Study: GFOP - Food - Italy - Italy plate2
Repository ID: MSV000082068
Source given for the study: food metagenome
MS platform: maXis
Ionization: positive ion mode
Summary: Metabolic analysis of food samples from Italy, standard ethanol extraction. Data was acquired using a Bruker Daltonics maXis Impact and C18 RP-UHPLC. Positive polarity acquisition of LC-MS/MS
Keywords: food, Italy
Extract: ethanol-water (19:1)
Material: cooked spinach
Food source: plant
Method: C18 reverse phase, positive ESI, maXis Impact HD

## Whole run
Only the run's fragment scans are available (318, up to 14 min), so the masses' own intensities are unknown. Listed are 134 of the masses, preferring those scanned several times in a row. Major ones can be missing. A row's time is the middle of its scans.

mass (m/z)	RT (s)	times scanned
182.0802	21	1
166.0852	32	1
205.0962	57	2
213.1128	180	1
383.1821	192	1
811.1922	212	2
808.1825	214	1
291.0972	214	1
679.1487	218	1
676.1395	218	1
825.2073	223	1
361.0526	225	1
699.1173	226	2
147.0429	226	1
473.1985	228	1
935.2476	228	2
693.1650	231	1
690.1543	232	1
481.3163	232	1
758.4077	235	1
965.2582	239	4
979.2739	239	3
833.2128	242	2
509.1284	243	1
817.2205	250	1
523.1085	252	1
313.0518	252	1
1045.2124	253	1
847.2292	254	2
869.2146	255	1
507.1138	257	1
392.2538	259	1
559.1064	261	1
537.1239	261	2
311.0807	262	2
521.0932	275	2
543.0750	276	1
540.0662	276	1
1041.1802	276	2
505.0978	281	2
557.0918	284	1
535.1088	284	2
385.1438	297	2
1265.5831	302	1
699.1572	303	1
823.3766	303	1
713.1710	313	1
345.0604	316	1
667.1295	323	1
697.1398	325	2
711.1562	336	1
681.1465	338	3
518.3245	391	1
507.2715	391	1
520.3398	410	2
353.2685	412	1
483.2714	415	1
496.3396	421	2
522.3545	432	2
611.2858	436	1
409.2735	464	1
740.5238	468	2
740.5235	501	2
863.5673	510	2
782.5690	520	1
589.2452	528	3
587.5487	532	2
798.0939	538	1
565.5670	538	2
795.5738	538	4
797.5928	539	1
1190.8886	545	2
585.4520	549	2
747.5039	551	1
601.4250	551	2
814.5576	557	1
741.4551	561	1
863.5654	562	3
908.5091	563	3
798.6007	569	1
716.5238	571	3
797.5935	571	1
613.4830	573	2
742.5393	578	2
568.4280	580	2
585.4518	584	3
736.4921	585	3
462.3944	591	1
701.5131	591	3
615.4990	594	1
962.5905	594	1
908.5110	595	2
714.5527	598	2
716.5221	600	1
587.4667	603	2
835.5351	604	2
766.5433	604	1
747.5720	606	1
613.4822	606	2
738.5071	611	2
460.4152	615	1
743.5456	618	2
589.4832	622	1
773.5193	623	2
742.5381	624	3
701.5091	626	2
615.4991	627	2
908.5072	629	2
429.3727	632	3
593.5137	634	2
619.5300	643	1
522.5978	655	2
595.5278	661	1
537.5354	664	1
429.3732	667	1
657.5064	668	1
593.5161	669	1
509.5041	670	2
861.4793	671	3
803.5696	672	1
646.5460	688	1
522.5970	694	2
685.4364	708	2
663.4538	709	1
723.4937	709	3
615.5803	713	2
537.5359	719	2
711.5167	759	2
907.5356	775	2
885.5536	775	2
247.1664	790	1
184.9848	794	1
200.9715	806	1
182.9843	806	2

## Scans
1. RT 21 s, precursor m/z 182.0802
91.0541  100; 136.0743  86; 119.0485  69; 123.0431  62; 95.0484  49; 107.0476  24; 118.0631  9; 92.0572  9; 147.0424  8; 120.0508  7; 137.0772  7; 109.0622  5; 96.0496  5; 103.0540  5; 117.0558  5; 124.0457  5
Level 2: Tyrosine | C9H11NO3 | [M+H]+ | NC(Cc1ccc(O)cc1)C(=O)O.
Fragment ions:
  91.0541 = C7H7+ benzyl/tropylium
  95.0484 = C6H7O+ from *c1ccc(O)cc1
  103.0540 = C8H7+
  107.0476 = C7H7O+ hydroxybenzyl
  119.0485 = C8H7O+
  123.0431 = C7H7O2+
  136.0743 = C8H10NO+ tyrosine immonium
  147.0424 = C9H7O2+

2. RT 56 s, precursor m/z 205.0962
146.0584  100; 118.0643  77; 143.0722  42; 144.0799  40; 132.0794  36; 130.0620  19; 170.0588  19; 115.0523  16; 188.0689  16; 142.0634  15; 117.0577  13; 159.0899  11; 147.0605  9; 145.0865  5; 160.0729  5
[M+H]+, C11H12N2O2, NC(Cc1c[nH]c2ccccc12)C(=O)O, Tryptophan [level 2].
Fragment ions:
  118.0643 = C8H8N+ from *c1c[nH]c2ccccc12
  132.0794 = C9H10N+ from *Cc1c[nH]c2ccccc12
  142.0634 = C10H8N+
  143.0722 = C10H9N+•
  144.0799 = C10H10N+
  146.0584 = C9H8NO+
  159.0899 = C10H11N2+ tryptophan immonium
  170.0588 = C11H8NO+
  188.0689 = C11H10NO2+

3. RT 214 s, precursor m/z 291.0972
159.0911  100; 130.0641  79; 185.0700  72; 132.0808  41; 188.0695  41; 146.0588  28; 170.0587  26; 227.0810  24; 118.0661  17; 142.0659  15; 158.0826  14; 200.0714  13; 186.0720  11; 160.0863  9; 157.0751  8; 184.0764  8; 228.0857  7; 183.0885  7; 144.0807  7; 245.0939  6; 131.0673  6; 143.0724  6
[M+H]+ of C14H14N2O5; best candidate, uncertain: Malonyltryptophan, O=C(O)CC(=O)NC(Cc1c[nH]c2ccccc12)C(=O)O.
Structure candidates for C14H14N2O5 [M+H]+, most likely first:
  Malonyltryptophan, O=C(O)CC(=O)NC(Cc1c[nH]c2ccccc12)C(=O)O (66%)
  none of these (34%)
Fragment ions:
  130.0641 = C9H8N+
  132.0808 = C9H10N+
  144.0807 = C10H10N+
  146.0588 = C9H8NO+
  157.0751 = C10H9N2+
  158.0826 = C10H10N2+•
  159.0911 = C10H11N2+
  170.0587 = C11H8NO+
  185.0700 = C11H9N2O+
  188.0695 = C11H10NO2+
  227.0810 = C13H11N2O2+

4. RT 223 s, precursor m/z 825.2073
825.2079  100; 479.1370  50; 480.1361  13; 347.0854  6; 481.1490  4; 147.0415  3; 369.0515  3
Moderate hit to 3-O-[b-D-Apiofuranosyl-(1-2)-[b-D-glucopyranosyl-(, COc1cc(-c2oc3cc(O)c(OC)c(O)c3c(=O)c2OC2OC(COC3OC(CO)C(O)C(O)C3O)C(O)C(O)C2OC2OCC(O)(CO)C2O)ccc1O; C34H42O22 as [M+Na]+. The formula is firmer than the structure.

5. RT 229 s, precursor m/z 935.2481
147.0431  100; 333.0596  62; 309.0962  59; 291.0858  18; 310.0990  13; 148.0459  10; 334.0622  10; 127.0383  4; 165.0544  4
Tentatively COc1c(O)cc2oc(-c3ccc(O)c(O)c3)c(OC3OC(COC4OC(CO)C(O)C(O)C4OC(=O)C=Cc4ccc(O)cc4)C(O)C(O)C3OC3OCC(O)(CO)C3O)c(=O)c2c1O or a related isomer (C42H46O24, [M+H]+).
Structure candidates for C42H46O24 [M+H]+, most likely first:
  COc1c(O)cc2oc(-c3ccc(O)c(O)c3)c(OC3OC(COC4OC(CO)C(O)C(O)C4OC(=O)C=Cc4ccc(O)cc4)C(O)C(O)C3OC3OCC(O)(CO)C3O)c(=O)c2c1O (12%)
  none of these (88%)
Fragment ions:
  127.0383 = C6H7O3+
  147.0431 = C9H7O2+
  165.0544 = C9H9O3+
  291.0858 = C15H15O6+
  309.0962 = C15H17O7+
  333.0596 = C16H13O8+

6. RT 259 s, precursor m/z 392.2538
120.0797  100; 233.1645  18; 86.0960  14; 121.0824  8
Tentatively Phe-Leu-Ile, CCC(C)C(NC(=O)C(CC(C)C)NC(=O)C(N)Cc1ccccc1)C(=O)O or a related isomer (C21H33N3O4, [M+H]+).
Fragment ions:
  86.0960 = C5H12N+
  120.0797 = C8H10N+
  233.1645 = C14H21N2O+

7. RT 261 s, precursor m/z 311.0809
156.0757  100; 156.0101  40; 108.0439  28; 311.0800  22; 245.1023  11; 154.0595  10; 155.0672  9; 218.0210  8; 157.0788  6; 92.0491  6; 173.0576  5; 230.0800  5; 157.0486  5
[M+H]+ of C12H14N4O4S, probably Sulfadimethoxine, COc1cc(NS(=O)(=O)c2ccc(N)cc2)nc(OC)n1. Class: Benzene and substituted derivatives.
Structure candidates for C12H14N4O4S [M+H]+, most likely first:
  Sulfadimethoxine, COc1cc(NS(=O)(=O)c2ccc(N)cc2)nc(OC)n1 (79%)
  sulphamoprine, COc1cc(OC)nc(NS(=O)(=O)c2ccc(N)cc2)n1 (9%)
  Sulfadoxine, COc1ncnc(NS(=O)(=O)c2ccc(N)cc2)c1OC (5%)
  none of these (7%)
Fragment ions:
  92.0491 = C6H6N+ from *c1ccc(N)cc1
  108.0439 = C6H6NO+
  154.0595 = C6H8N3O2+ from *Nc1cc(OC)nc(OC)n1
  156.0101 = C6H6NO2S+ from *S(=O)(=O)c1ccc(N)cc1
  156.0757 = C6H10N3O2+ from *Nc1cc(OC)nc(OC)n1
  157.0486 = C7H9O4+
  218.0210 = C6H8N3O4S+ from *S(=O)(=O)Nc1cc(OC)nc(OC)n1
  245.1023 = C12H13N4O2+
  311.0800 = precursor

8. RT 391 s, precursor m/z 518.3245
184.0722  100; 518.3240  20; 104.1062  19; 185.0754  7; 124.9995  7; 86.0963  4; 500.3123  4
lysophosphatidylcholine; LPC 18:3; C26H48NO7P; [M+H]+.
Fragment ions:
  86.0963 = C5H12N+
  104.1062 = C5H14NO+
  124.9995 = C2H6O4P+
  184.0722 = C5H15NO4P+
  500.3123 = C26H47NO6P+
  518.3240 = precursor

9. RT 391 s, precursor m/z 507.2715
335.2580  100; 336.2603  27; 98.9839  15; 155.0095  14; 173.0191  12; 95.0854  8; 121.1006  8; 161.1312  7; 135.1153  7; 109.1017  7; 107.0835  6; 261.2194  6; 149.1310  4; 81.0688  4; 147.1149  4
Likely the lipid LPG 18:3 (C24H43O9P, [M+H]+).
Fragment ions:
  81.0688 = C6H9+
  95.0854 = C7H11+
  98.9839 = H4O4P+
  121.1006 = C9H13+
  135.1153 = C10H15+
  147.1149 = C11H15+
  149.1310 = C11H17+
  155.0095 = C3H8O5P+
  161.1312 = C12H17+
  173.0191 = C3H10O6P+
  261.2194 = C18H29O+
  335.2580 = C21H35O3+

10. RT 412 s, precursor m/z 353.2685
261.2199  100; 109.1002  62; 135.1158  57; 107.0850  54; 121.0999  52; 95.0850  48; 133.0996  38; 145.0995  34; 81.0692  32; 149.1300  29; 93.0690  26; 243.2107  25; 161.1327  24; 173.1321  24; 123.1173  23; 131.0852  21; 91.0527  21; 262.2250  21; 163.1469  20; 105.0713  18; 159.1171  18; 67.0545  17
Tentatively the lipid MG 18:3 (C21H36O4, [M+H]+).
Fragment ions:
  67.0545 = C5H7+
  81.0692 = C6H9+
  91.0527 = C7H7+
  93.0690 = C7H9+
  95.0850 = C7H11+
  107.0850 = C8H11+
  109.1002 = C8H13+
  121.0999 = C9H13+
  131.0852 = C10H11+
  133.0996 = C10H13+
  135.1158 = C10H15+
  145.0995 = C11H13+
  163.1469 = C12H19+
  173.1321 = C13H17+
  243.2107 = C18H27+
  261.2199 = C18H29O+

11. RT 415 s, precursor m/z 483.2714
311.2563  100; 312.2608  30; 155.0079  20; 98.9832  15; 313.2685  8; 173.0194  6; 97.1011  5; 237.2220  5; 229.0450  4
Tentatively the lipid LPG 16:1 (C22H43O9P, [M+H]+).
Fragment ions:
  97.1011 = C7H13+
  98.9832 = H4O4P+
  173.0194 = C3H10O6P+
  229.0450 = C6H14O7P+
  311.2563 = C19H35O3+

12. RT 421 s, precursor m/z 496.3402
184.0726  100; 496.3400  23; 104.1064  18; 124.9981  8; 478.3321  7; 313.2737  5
[M+H]+ of LPC 16:0, C24H50NO7P (rule-based lipid annotation).
Fragment ions:
  104.1064 = C5H14NO+
  124.9981 = C2H6O4P+
  184.0726 = C5H15NO4P+
  496.3400 = precursor

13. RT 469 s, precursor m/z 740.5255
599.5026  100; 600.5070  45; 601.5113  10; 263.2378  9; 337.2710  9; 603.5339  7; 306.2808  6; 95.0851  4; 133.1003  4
Fragments are those of a phosphatidylethanolamine. Mass fits PE 36:4, C41H74NO8P, as [M+H]+.
Fragment ions:
  95.0851 = C7H11+
  133.1003 = C10H13+
  337.2710 = C21H37O3+
  599.5026 = C39H67O4+
  603.5339 = C39H71O4+

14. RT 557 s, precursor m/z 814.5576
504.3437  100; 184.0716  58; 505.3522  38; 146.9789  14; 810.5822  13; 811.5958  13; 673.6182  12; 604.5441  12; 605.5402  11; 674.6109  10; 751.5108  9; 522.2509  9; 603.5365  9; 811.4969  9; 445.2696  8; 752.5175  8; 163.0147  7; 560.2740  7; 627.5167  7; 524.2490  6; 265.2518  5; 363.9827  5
Tentatively the lipid PS 38:3 (C44H80NO10P, [M+H]+).
Fragment ions:
  146.9789 = C3HNO6+•
  163.0147 = C5H8O4P+
  184.0716 = C5H15NO4P+
  265.2518 = C18H33O+
  504.3437 = C26H51NO6P+
  505.3522 = C30H49O6+
  627.5167 = C37H71O7+
  752.5175 = C42H75NO8P+

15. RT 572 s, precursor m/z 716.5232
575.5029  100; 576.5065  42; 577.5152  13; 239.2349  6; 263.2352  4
Lipid: PE 34:2 (C39H74NO8P, [M+H]+).
Fragment ions:
  239.2349 = C16H31O+
  263.2352 = C18H31O+
  575.5029 = C37H67O4+
  577.5152 = C37H69O4+

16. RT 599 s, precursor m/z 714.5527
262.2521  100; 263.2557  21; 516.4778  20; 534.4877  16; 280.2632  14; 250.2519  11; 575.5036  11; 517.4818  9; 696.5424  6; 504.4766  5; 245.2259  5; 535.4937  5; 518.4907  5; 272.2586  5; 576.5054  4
Tentatively the lipid HexCer 34:2;O3 (C40H75NO9, [M+H]+).
Fragment ions:
  245.2259 = C18H29+
  250.2519 = C17H32N+
  262.2521 = C18H32N+
  280.2632 = C18H34NO+
  504.4766 = C33H62NO2+
  518.4907 = C34H64NO2+
  534.4877 = C34H64NO3+

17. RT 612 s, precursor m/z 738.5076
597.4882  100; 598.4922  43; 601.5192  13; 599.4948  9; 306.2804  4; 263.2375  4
PE 36:5, C41H72NO8P, [M+H]+; phosphatidylethanolamine by its class-specific fragments.

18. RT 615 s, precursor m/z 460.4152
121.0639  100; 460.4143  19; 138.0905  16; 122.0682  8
Likely N-Docosanoyltyramine, CCCCCCCCCCCCCCCCCCCCCC(=O)NCCc1ccc(O)cc1 or a close isomer (C30H53NO2, [M+H]+).
Structure candidates for C30H53NO2 [M+H]+, most likely first:
  N-Docosanoyltyramine, CCCCCCCCCCCCCCCCCCCCCC(=O)NCCc1ccc(O)cc1 (50%)
  none of these (50%)
Fragment ions:
  121.0639 = C8H9O+
  138.0905 = C8H12NO+
  460.4143 = precursor

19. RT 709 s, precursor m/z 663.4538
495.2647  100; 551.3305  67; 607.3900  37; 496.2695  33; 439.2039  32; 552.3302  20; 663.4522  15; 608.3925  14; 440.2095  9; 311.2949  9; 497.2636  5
[M+H]+, C42H63O4P, CC(C)(C)c1ccc(OP(=O)(Oc2ccc(C(C)(C)C)cc2C(C)(C)C)Oc2ccc(C(C)(C)C)cc2C(C)(C)C)c(C(C)(C)C)c1, Tris(2,4-di-tert-butylphenyl)phosphate [level 2].
Fragment ions:
  495.2647 = C30H40O4P+
  552.3302 = C34H49O4P+•
  607.3900 = C38H56O4P+
  663.4522 = precursor

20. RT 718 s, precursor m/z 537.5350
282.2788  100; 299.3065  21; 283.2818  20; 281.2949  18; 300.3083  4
Tentatively N-[2-(hexadecanoylamino)ethyl]hexadecanamide, CCCCCCCCCCCCCCCC(=O)NCCNC(=O)CCCCCCCCCCCCCCC or a related isomer (C34H68N2O2, [M+H]+).
Fragment ions:
  281.2949 = C18H37N2+
  282.2788 = C18H36NO+

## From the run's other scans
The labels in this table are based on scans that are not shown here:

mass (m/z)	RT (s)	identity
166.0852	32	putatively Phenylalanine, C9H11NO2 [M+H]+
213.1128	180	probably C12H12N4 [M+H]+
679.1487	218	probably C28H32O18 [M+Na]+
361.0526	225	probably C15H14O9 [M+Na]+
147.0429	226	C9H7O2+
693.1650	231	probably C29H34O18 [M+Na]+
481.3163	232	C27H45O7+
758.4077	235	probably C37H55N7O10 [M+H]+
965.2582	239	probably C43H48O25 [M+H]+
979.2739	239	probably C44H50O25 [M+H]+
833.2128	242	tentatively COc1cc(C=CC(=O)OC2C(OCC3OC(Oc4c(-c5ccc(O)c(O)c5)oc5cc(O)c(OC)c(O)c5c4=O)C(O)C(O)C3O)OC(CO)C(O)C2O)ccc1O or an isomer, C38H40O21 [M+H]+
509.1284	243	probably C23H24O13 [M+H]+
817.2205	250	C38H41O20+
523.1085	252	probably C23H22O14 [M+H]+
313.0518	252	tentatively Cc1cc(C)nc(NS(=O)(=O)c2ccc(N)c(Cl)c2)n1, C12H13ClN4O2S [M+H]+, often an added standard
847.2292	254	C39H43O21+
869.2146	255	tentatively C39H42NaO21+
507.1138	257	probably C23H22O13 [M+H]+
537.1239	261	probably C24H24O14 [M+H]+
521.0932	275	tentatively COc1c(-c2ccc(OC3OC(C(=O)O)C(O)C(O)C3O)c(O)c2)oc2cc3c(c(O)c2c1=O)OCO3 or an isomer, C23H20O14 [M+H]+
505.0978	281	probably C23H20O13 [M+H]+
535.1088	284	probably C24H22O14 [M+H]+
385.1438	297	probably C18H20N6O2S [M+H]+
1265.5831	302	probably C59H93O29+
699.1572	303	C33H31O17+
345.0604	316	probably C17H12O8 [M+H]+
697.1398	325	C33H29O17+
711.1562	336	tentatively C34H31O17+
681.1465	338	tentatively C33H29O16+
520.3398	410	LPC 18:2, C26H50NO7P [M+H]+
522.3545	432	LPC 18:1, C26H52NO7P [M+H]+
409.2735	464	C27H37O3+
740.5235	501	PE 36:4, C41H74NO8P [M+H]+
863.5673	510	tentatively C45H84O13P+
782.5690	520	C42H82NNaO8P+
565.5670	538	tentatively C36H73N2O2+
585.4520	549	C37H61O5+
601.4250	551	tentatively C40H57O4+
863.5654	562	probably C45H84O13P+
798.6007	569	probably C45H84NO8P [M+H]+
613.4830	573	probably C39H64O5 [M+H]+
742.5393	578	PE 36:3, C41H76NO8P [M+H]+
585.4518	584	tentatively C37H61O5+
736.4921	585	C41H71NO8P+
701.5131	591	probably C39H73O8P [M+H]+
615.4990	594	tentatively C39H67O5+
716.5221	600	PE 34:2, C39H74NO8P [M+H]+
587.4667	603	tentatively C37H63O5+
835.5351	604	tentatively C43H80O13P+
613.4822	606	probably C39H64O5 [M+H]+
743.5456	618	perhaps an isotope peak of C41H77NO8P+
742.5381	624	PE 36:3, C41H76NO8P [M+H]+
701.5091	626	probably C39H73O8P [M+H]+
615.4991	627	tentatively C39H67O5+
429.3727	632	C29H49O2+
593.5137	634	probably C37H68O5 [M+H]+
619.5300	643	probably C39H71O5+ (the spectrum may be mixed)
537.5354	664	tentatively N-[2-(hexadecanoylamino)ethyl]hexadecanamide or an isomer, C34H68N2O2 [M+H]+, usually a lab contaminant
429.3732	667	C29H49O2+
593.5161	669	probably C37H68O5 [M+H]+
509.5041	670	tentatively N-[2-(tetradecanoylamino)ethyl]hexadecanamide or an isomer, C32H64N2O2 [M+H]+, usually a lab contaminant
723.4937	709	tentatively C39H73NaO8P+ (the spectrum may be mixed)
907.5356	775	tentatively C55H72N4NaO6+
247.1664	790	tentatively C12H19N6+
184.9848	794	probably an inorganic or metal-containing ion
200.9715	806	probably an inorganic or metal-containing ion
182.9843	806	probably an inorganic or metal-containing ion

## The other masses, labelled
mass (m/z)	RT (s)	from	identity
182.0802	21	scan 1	putatively Tyrosine, C9H11NO3 [M+H]+
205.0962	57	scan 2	putatively Tryptophan, C11H12N2O2 [M+H]+
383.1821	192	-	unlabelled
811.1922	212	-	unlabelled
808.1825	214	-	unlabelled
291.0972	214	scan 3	tentatively Malonyltryptophan, C14H14N2O5 [M+H]+
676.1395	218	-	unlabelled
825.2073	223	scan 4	tentatively 3-O-[b-D-Apiofuranosyl-(1-2)-[b-D-glucopyranosyl-( or an isomer, C34H42O22 [M+Na]+
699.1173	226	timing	probably [2M+Na]+ of the molecule that gives 361.0526 (C15H14O9)
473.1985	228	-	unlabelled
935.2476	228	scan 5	tentatively COc1c(O)cc2oc(-c3ccc(O)c(O)c3)c(OC3OC(COC4OC(CO)C(O)C(O)C4OC(=O)C=Cc4ccc(O)cc4)C(O)C(O)C3OC3OCC(O)(CO)C3O)c(=O)c2c1O or an isomer, C42H46O24 [M+H]+
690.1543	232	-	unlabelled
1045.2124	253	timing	probably [2M+H]+ of the molecule that gives 523.1085 (C23H22O14)
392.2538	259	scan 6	tentatively Phe-Leu-Ile or an isomer, C21H33N3O4 [M+H]+
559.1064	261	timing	probably [M+Na]+ of the molecule that gives 537.1239 (C24H24O14)
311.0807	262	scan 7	likely Sulfadimethoxine, C12H14N4O4S [M+H]+, often an added standard
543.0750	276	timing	probably [M+Na]+ of the molecule that gives 521.0932 (C23H20O14)
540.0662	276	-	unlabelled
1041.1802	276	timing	probably [2M+H]+ of the molecule that gives 521.0932 (C23H20O14)
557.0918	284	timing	probably [M+Na]+ of the molecule that gives 535.1088 (C24H22O14)
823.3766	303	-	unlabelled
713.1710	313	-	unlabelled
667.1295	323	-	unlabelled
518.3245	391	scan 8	LPC 18:3, C26H48NO7P [M+H]+
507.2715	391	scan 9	likely LPG 18:3, C24H43O9P [M+H]+
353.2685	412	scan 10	tentatively MG 18:3, C21H36O4 [M+H]+
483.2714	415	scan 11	tentatively LPG 16:1, C22H43O9P [M+H]+
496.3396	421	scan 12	LPC 16:0, C24H50NO7P [M+H]+
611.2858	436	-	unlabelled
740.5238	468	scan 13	PE 36:4, C41H74NO8P [M+H]+
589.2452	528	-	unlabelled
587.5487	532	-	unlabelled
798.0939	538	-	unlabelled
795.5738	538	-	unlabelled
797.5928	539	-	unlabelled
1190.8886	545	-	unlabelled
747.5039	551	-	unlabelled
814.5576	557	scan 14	tentatively PS 38:3, C44H80NO10P [M+H]+
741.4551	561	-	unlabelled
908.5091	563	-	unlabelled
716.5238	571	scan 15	PE 34:2, C39H74NO8P [M+H]+
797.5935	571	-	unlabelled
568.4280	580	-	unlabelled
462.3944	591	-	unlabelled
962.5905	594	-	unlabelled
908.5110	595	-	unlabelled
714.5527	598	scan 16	tentatively HexCer 34:2;O3, C40H75NO9 [M+H]+
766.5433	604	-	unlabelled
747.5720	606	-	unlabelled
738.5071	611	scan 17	PE 36:5, C41H72NO8P [M+H]+
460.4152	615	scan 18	likely N-Docosanoyltyramine or an isomer, C30H53NO2 [M+H]+
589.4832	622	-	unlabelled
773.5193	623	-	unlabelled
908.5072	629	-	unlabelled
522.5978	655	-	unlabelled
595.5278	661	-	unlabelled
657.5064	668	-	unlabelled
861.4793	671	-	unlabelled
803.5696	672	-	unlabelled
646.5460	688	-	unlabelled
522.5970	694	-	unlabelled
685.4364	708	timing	probably [M+Na]+ of the molecule that gives 663.4538 (putatively Tris(2,4-di-tert-butylphenyl)phosphate), usually a lab contaminant
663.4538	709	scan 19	putatively Tris(2,4-di-tert-butylphenyl)phosphate, C42H63O4P [M+H]+, usually a lab contaminant
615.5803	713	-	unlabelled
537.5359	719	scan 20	tentatively N-[2-(hexadecanoylamino)ethyl]hexadecanamide or an isomer, C34H68N2O2 [M+H]+, usually a lab contaminant
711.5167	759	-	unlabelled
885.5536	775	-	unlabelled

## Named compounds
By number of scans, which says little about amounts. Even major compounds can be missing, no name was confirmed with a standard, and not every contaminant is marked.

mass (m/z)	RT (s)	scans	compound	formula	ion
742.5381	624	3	PE 36:3	C41H76NO8P	[M+H]+
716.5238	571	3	PE 34:2	C39H74NO8P	[M+H]+
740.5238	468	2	PE 36:4	C41H74NO8P	[M+H]+
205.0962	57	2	putatively Tryptophan	C11H12N2O2	[M+H]+
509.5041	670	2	tentatively N-[2-(tetradecanoylamino)ethyl]hexadecanamide or an isomer, usually a lab contaminant	C32H64N2O2	[M+H]+
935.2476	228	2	tentatively COc1c(O)cc2oc(-c3ccc(O)c(O)c3)c(OC3OC(COC4OC(CO)C(O)C(O)C4OC(=O)C=Cc4ccc(O)cc4)C(O)C(O)C3OC3OCC(O)(CO)C3O)c(=O)c2c1O or an isomer	C42H46O24	[M+H]+
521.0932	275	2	tentatively COc1c(-c2ccc(OC3OC(C(=O)O)C(O)C(O)C3O)c(O)c2)oc2cc3c(c(O)c2c1=O)OCO3 or an isomer	C23H20O14	[M+H]+
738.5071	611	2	PE 36:5	C41H72NO8P	[M+H]+
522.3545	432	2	LPC 18:1	C26H52NO7P	[M+H]+
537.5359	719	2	tentatively N-[2-(hexadecanoylamino)ethyl]hexadecanamide or an isomer, usually a lab contaminant	C34H68N2O2	[M+H]+
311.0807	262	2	likely Sulfadimethoxine, often an added standard	C12H14N4O4S	[M+H]+
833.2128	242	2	tentatively COc1cc(C=CC(=O)OC2C(OCC3OC(Oc4c(-c5ccc(O)c(O)c5)oc5cc(O)c(OC)c(O)c5c4=O)C(O)C(O)C3O)OC(CO)C(O)C2O)ccc1O or an isomer	C38H40O21	[M+H]+
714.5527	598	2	tentatively HexCer 34:2;O3	C40H75NO9	[M+H]+
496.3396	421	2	LPC 16:0	C24H50NO7P	[M+H]+
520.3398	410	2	LPC 18:2	C26H50NO7P	[M+H]+
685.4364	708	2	putatively Tris(2,4-di-tert-butylphenyl)phosphate, usually a lab contaminant	C42H63O4P	probably [M+Na]+
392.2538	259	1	tentatively Phe-Leu-Ile or an isomer	C21H33N3O4	[M+H]+
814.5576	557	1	tentatively PS 38:3	C44H80NO10P	[M+H]+
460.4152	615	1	likely N-Docosanoyltyramine or an isomer	C30H53NO2	[M+H]+
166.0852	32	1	putatively Phenylalanine	C9H11NO2	[M+H]+
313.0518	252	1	tentatively Cc1cc(C)nc(NS(=O)(=O)c2ccc(N)c(Cl)c2)n1, often an added standard	C12H13ClN4O2S	[M+H]+
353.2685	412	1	tentatively MG 18:3	C21H36O4	[M+H]+
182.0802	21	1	putatively Tyrosine	C9H11NO3	[M+H]+
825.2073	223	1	tentatively 3-O-[b-D-Apiofuranosyl-(1-2)-[b-D-glucopyranosyl-( or an isomer	C34H42O22	[M+Na]+
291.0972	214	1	tentatively Malonyltryptophan	C14H14N2O5	[M+H]+
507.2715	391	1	likely LPG 18:3	C24H43O9P	[M+H]+
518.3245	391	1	LPC 18:3	C26H48NO7P	[M+H]+
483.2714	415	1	tentatively LPG 16:1	C22H43O9P	[M+H]+